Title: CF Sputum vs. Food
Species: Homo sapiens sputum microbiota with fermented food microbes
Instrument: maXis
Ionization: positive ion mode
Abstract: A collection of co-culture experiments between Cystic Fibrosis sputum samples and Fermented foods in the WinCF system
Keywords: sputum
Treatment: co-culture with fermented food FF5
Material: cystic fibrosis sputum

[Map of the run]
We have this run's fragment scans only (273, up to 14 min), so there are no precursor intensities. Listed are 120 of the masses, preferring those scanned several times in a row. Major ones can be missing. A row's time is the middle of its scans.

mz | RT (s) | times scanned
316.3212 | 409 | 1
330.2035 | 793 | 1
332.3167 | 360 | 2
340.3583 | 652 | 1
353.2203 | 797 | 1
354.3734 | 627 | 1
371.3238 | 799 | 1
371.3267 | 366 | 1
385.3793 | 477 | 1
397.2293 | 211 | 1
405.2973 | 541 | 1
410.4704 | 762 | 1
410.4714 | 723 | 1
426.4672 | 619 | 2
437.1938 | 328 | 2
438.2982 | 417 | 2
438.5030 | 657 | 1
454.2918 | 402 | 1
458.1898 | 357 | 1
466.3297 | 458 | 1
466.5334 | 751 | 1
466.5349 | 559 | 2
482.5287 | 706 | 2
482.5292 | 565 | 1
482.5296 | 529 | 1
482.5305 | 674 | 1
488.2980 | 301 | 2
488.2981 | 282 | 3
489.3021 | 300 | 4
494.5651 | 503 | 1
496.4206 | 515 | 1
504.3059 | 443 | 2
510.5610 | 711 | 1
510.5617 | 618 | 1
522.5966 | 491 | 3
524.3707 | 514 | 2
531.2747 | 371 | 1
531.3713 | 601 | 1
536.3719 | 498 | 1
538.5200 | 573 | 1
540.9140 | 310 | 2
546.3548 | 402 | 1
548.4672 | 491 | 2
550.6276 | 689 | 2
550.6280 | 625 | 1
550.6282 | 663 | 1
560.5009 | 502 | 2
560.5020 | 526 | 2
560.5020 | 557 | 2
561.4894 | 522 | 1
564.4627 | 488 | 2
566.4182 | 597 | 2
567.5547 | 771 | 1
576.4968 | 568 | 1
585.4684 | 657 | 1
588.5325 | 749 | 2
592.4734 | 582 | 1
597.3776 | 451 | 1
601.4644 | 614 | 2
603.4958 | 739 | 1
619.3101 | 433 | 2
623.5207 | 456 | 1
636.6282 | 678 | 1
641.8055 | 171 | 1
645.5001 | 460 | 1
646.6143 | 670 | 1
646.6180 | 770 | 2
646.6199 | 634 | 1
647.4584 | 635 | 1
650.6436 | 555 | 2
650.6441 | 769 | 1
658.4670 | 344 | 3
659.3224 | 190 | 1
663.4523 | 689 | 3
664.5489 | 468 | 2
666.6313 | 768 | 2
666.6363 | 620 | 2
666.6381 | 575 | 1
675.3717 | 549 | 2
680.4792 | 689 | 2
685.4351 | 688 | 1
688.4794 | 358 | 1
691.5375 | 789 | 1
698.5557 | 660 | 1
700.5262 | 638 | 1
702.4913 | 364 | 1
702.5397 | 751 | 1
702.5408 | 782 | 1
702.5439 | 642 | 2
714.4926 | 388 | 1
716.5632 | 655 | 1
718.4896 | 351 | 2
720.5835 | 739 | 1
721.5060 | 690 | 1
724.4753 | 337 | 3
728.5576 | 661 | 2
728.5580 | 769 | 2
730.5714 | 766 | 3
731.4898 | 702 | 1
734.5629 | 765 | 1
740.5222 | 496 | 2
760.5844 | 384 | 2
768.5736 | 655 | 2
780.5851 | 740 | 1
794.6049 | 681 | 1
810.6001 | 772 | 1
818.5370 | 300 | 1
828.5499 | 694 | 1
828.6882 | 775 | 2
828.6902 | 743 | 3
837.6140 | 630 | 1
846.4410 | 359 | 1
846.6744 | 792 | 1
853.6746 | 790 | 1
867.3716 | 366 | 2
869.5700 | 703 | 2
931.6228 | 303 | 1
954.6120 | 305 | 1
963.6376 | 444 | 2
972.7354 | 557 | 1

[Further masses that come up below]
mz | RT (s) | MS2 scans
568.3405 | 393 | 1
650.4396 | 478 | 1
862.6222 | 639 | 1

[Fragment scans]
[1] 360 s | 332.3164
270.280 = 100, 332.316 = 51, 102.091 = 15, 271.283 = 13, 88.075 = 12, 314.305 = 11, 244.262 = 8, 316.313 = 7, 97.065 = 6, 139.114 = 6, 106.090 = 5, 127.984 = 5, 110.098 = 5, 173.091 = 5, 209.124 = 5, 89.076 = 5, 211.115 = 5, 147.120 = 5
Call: C19H42NO3+; most likely C19H41NO3 as [M+H]+. No structure assigned. Confidence 0.77.
Annotated peaks:
332.316 = precursor
314.305 = C19H40NO2+ loss of H2O
270.280 = C17H36NO+ loss of C2H6O2
110.098 = C7H12N+
102.091 = C5H12NO+
97.065 = C6H9O+
88.075 = C4H10NO+

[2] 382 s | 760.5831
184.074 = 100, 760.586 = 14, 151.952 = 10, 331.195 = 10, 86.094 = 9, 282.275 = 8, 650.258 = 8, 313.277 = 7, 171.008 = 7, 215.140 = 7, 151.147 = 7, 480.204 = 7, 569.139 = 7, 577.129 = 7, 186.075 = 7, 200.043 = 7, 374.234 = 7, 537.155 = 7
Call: Level 3: PC 34:1 | C42H82NO8P | [M+H]+.
Annotated peaks:
760.586 = precursor
374.234 = C22H32NO4+

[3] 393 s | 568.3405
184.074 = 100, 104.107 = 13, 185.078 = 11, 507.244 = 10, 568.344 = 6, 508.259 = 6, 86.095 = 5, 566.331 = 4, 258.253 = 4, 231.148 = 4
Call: A weak lead: LPC 22:6, C30H50NO7P, [M+H]+. Confidence 0.52.
Annotated peaks:
568.344 = precursor
104.107 = C5H14NO+

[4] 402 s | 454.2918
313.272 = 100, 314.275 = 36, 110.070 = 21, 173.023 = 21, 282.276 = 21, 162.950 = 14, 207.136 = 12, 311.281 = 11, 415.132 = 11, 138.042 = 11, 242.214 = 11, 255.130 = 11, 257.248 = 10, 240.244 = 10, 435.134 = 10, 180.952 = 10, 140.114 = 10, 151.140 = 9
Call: lysophosphatidylethanolamine; LPE 16:0; C21H44NO7P; [M+H]+.
Annotated peaks:
257.248 = C16H33O2+

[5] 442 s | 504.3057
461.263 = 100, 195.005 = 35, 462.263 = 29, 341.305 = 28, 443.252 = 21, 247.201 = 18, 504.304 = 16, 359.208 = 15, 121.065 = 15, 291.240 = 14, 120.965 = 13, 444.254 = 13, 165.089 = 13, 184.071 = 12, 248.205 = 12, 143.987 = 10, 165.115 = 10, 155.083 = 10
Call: Likely the lipid LPE 18:0 (C23H48NO7P, [M+Na]+). Confidence 0.75.
Annotated peaks:
504.304 = precursor
461.263 = C21H43NaO7P+ loss of C2H5N
443.252 = C21H41NaO6P+ loss of C2H7NO
341.305 = C21H41O3+
165.089 = C8H14NaO2+
121.065 = C8H9O+

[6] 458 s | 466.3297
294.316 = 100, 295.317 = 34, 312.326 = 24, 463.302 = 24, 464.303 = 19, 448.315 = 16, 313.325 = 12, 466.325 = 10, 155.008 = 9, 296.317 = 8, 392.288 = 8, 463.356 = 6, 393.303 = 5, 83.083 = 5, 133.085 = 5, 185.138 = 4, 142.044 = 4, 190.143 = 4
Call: A weak lead: LPE O-18:1, C23H48NO6P, [M+H]+. This scan alone may not settle the call. Confidence 0.69.
Annotated peaks:
466.325 = precursor
312.326 = C20H42NO+
294.316 = C20H40N+

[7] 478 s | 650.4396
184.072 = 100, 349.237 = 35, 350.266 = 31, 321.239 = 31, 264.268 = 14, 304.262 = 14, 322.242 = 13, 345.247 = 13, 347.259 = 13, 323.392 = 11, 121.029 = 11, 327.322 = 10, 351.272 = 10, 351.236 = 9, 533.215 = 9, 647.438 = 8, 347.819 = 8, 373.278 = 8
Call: Likely the lipid PC 25:1;O (C33H64NO9P, [M+H]+). Confidence 0.75.
Annotated peaks:
349.237 = C21H33O4+
347.259 = C22H35O3+
345.247 = C25H31N+•
264.268 = C18H34N+
121.029 = C7H5O2+

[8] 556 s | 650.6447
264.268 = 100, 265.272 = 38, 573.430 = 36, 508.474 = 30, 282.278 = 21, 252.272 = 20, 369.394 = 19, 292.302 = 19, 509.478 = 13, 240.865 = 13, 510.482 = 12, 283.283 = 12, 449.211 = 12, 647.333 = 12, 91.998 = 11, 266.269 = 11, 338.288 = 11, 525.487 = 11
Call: [M+H]+ of Cer 18:1;O2/24:0, C42H83NO3 (rule-based lipid annotation). Double-bond positions are not determined.
Annotated peaks:
508.474 = C32H62NO3+
264.268 = C18H34N+

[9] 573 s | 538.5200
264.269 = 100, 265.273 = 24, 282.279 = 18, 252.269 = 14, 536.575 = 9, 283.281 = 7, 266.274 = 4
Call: [M+H]+ of Cer 18:1;O2/16:0, C34H67NO3 (rule-based lipid annotation). Double-bond positions are not determined.
Annotated peaks:
282.279 = C18H36NO+
264.269 = C18H34N+
252.269 = C17H34N+

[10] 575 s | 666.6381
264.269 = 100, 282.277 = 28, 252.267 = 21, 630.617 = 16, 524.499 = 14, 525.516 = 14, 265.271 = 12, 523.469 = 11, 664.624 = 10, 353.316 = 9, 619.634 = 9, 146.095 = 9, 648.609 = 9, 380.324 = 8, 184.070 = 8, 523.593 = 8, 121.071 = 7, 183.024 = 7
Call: Likely the lipid Cer 42:1;O3 (C42H83NO4, [M+H]+). Confidence 0.75.
Annotated peaks:
630.617 = C42H80NO2+ loss of 2 H2O
264.269 = C18H34N+

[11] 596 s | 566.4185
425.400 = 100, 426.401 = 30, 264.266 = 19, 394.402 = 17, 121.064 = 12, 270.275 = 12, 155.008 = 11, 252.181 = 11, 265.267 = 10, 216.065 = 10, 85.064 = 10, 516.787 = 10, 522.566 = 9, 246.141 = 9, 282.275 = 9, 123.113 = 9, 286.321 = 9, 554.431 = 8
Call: [M+H]+ of LPE 24:0, C29H60NO7P (rule-based lipid annotation).
Annotated peaks:
425.400 = C27H53O3+
121.064 = C8H9O+

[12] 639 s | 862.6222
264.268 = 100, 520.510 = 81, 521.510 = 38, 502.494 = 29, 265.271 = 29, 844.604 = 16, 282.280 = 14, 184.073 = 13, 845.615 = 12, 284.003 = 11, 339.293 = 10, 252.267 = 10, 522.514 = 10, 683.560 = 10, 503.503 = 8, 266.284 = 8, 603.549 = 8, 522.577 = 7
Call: C46H87NO13, [M+H]+: Hex2Cer 18:1;O2/16:0 or an isomer (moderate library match).
Annotated peaks:
683.560 = C44H75O5+
520.510 = C34H66NO2+
282.280 = C18H36NO+
266.284 = C18H36N+
264.268 = C18H34N+

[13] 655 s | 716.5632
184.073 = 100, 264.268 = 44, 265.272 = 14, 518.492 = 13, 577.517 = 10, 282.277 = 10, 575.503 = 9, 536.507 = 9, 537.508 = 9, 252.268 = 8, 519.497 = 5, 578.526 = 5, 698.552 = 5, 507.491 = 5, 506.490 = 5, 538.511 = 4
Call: ether phosphatidylcholine; PC O-32:2; C40H78NO7P; [M+H]+. Sum composition; the individual chains are not resolved.
Annotated peaks:
698.552 = C40H77NO6P+ loss of H2O
578.526 = C33H73NO4P+
575.503 = C37H67O4+
518.492 = C34H64NO2+
507.491 = C37H63+
264.268 = C18H34N+

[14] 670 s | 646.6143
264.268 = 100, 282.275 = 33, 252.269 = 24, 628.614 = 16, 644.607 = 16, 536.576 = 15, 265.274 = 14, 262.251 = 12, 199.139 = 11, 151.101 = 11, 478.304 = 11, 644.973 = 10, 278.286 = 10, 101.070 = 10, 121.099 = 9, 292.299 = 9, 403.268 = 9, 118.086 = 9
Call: C42H80NO3+; most likely C42H79NO3 as [M+H]+. No structure assigned. Confidence 0.82.
Annotated peaks:
536.576 = C36H74NO+
292.299 = C20H38N+
278.286 = C19H36N+
264.268 = C18H34N+
252.269 = C17H34N+
118.086 = C5H12NO2+

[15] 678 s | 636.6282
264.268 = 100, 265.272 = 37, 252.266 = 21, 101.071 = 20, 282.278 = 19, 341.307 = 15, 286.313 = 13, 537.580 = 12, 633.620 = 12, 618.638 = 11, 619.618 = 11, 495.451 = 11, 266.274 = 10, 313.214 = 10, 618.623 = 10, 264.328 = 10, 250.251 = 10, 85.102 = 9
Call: Fragments are those of a ceramide. Mass fits Cer 18:1;O2/23:0, C41H81NO3, as [M+H]+.
Annotated peaks:
282.278 = C18H36NO+
264.268 = C18H34N+
85.102 = C6H13+

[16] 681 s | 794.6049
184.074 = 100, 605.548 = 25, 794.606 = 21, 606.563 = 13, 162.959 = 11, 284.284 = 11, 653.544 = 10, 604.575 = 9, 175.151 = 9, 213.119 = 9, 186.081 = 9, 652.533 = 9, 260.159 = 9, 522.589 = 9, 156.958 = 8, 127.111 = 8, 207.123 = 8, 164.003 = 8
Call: Lipid: PC O-38:5 (C46H84NO7P, [M+H]+). Sum composition; the individual chains are not resolved.
Annotated peaks:
794.606 = precursor
606.563 = C42H72NO+
605.548 = C39H73O4+
127.111 = C8H15O+

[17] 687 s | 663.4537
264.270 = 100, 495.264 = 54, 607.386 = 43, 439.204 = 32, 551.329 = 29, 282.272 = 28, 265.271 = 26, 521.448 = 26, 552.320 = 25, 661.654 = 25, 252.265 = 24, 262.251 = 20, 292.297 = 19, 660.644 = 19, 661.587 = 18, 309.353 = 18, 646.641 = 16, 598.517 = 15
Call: C42H64O4P+; most likely C42H63O4P as [M+H]+. No structure assigned. Some main peaks are unassigned, so the spectrum may be mixed.

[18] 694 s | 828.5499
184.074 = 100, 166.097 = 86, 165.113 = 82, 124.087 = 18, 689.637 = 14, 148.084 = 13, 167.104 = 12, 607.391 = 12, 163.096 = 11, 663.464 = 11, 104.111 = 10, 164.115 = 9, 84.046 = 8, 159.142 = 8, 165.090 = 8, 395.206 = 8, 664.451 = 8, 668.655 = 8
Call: Level 3: PC 40:9 | C48H78NO8P | [M+H]+.
Annotated peaks:
664.451 = C41H63NO4P+
607.391 = C38H56O4P+
165.113 = C7H17O4+
163.096 = C7H15O4+

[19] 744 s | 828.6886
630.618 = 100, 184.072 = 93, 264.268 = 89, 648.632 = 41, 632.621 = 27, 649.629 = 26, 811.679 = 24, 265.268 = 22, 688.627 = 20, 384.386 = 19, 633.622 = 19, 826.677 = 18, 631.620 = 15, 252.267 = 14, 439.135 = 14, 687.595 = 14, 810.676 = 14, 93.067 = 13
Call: [M+H]+ of PC O-40:2, C48H94NO7P (rule-based lipid annotation). Sum composition; the individual chains are not resolved.
Annotated peaks:
810.676 = C48H93NO6P+ loss of H2O
688.627 = C44H82NO4+
649.629 = C46H81O+
648.632 = C42H82NO3+
633.622 = C45H79N+•
630.618 = C42H80NO2+

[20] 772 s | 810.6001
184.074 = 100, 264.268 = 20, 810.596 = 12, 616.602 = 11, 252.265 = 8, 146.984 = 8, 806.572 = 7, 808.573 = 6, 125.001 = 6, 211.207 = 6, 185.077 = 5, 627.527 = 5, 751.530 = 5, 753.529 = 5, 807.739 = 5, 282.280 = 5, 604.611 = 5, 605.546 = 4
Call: C46H85NO8P+; most likely C46H84NO8P as [M+H]+. No structure assigned. Confidence 0.98. Class: Glycerophospholipids.
Annotated peaks:
810.596 = precursor
751.530 = C43H76O8P+ loss of C3H9N
616.602 = C41H78NO2+
282.280 = C18H36NO+
264.268 = C18H34N+
146.984 = C4H4O4P+
125.001 = C2H6O4P+

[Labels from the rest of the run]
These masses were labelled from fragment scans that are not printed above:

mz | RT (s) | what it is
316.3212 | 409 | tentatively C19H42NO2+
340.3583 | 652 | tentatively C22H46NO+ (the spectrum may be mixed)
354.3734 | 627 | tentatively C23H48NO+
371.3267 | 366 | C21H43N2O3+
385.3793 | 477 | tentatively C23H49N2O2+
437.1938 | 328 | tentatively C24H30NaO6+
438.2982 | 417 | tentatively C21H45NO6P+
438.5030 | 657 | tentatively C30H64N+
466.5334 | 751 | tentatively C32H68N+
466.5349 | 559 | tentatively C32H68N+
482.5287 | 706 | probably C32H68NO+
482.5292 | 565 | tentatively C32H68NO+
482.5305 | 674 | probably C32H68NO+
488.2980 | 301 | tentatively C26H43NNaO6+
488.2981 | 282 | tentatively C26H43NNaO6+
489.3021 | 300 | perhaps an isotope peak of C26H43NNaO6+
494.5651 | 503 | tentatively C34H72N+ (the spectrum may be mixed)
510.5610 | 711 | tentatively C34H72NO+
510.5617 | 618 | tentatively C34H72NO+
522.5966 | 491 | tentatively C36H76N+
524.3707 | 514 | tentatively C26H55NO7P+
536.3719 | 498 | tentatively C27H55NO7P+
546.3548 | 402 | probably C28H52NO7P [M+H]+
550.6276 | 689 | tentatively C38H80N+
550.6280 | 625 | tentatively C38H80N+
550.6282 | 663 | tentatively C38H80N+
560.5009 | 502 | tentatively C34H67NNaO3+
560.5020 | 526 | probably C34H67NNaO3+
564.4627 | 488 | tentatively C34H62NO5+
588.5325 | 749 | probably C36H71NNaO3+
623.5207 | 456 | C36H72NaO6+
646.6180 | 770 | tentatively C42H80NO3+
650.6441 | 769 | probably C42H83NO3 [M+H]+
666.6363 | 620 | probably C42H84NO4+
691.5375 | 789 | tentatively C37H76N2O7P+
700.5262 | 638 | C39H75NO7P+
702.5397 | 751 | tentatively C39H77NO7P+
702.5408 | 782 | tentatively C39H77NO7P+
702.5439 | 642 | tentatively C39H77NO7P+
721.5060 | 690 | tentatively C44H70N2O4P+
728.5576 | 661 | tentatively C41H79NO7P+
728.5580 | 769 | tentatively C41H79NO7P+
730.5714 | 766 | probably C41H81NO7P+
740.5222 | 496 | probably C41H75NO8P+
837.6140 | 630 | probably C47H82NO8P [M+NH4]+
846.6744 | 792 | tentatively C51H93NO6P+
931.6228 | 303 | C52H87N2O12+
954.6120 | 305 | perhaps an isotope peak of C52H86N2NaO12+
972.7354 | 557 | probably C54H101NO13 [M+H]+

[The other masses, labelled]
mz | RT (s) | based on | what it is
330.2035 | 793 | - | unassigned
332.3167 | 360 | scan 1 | probably C19H41NO3 [M+H]+
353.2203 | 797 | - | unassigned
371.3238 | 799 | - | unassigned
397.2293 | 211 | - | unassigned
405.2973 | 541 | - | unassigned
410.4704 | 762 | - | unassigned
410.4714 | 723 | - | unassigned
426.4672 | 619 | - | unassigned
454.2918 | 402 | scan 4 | LPE 16:0, C21H44NO7P [M+H]+
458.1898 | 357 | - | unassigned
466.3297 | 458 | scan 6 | tentatively LPE O-18:1, C23H48NO6P [M+H]+
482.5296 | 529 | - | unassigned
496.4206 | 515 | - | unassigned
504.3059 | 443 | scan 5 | likely LPE 18:0, C23H48NO7P [M+Na]+
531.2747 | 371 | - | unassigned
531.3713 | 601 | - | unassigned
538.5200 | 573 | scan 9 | Cer 18:1;O2/16:0, C34H67NO3 [M+H]+
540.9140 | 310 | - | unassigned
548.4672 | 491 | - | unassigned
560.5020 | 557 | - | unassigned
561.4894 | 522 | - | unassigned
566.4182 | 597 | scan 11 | LPE 24:0, C29H60NO7P [M+H]+
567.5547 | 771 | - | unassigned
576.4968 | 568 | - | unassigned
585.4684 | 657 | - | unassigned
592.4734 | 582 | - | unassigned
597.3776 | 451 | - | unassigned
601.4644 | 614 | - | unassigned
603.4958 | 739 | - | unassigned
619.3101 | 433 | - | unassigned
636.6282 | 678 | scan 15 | Cer 18:1;O2/23:0, C41H81NO3 [M+H]+
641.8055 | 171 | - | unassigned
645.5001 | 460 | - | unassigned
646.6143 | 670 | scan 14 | probably C42H79NO3 [M+H]+
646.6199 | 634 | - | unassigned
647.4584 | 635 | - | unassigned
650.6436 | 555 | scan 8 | Cer 18:1;O2/24:0, C42H83NO3 [M+H]+
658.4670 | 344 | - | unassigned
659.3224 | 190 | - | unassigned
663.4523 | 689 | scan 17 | probably C42H63O4P [M+H]+ (the spectrum may be mixed)
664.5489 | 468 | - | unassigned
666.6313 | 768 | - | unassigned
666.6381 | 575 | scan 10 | likely Cer 42:1;O3, C42H83NO4 [M+H]+
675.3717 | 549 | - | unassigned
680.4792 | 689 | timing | probably [M+NH4]+ of the molecule that gives 663.4523 (C42H63O4P)
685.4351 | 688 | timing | probably [M+Na]+ of the molecule that gives 663.4523 (C42H63O4P)
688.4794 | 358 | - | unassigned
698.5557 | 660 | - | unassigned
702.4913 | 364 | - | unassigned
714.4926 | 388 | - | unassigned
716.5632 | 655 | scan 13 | PC O-32:2, C40H78NO7P [M+H]+
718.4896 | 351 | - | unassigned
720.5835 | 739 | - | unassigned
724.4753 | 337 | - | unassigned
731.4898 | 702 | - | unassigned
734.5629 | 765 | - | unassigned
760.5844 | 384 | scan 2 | PC 34:1, C42H82NO8P [M+H]+
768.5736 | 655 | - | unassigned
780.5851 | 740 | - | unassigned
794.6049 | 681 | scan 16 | PC O-38:5, C46H84NO7P [M+H]+
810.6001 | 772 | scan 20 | probably C46H84NO8P [M+H]+
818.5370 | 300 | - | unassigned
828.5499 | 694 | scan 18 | PC 40:9, C48H78NO8P [M+H]+
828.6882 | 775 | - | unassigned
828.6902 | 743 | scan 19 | PC O-40:2, C48H94NO7P [M+H]+
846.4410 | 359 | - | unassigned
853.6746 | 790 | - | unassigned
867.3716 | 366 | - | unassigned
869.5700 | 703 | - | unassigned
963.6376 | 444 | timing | probably [2M+H]+ of the molecule that gives 504.3059 (likely LPE 18:0)
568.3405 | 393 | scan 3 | tentatively LPC 22:6, C30H50NO7P [M+H]+
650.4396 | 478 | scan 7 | likely PC 25:1;O, C33H64NO9P [M+H]+
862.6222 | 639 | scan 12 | tentatively Hex2Cer 18:1;O2/16:0 or an isomer, C46H87NO13 [M+H]+

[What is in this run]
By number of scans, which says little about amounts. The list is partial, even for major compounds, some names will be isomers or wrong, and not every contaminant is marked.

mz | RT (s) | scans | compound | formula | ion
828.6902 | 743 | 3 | PC O-40:2 | C48H94NO7P | [M+H]+
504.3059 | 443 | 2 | likely LPE 18:0 | C23H48NO7P | [M+Na]+
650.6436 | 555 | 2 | Cer 18:1;O2/24:0 | C42H83NO3 | [M+H]+
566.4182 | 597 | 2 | LPE 24:0 | C29H60NO7P | [M+H]+
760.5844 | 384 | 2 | PC 34:1 | C42H82NO8P | [M+H]+
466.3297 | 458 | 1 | tentatively LPE O-18:1 | C23H48NO6P | [M+H]+
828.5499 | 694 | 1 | PC 40:9 | C48H78NO8P | [M+H]+
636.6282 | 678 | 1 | Cer 18:1;O2/23:0 | C41H81NO3 | [M+H]+
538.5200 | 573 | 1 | Cer 18:1;O2/16:0 | C34H67NO3 | [M+H]+
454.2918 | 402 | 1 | LPE 16:0 | C21H44NO7P | [M+H]+
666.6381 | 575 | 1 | likely Cer 42:1;O3 | C42H83NO4 | [M+H]+
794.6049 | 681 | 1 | PC O-38:5 | C46H84NO7P | [M+H]+
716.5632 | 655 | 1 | PC O-32:2 | C40H78NO7P | [M+H]+
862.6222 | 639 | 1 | tentatively Hex2Cer 18:1;O2/16:0 or an isomer | C46H87NO13 | [M+H]+
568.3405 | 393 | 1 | tentatively LPC 22:6 | C30H50NO7P | [M+H]+
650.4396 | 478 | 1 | likely PC 25:1;O | C33H64NO9P | [M+H]+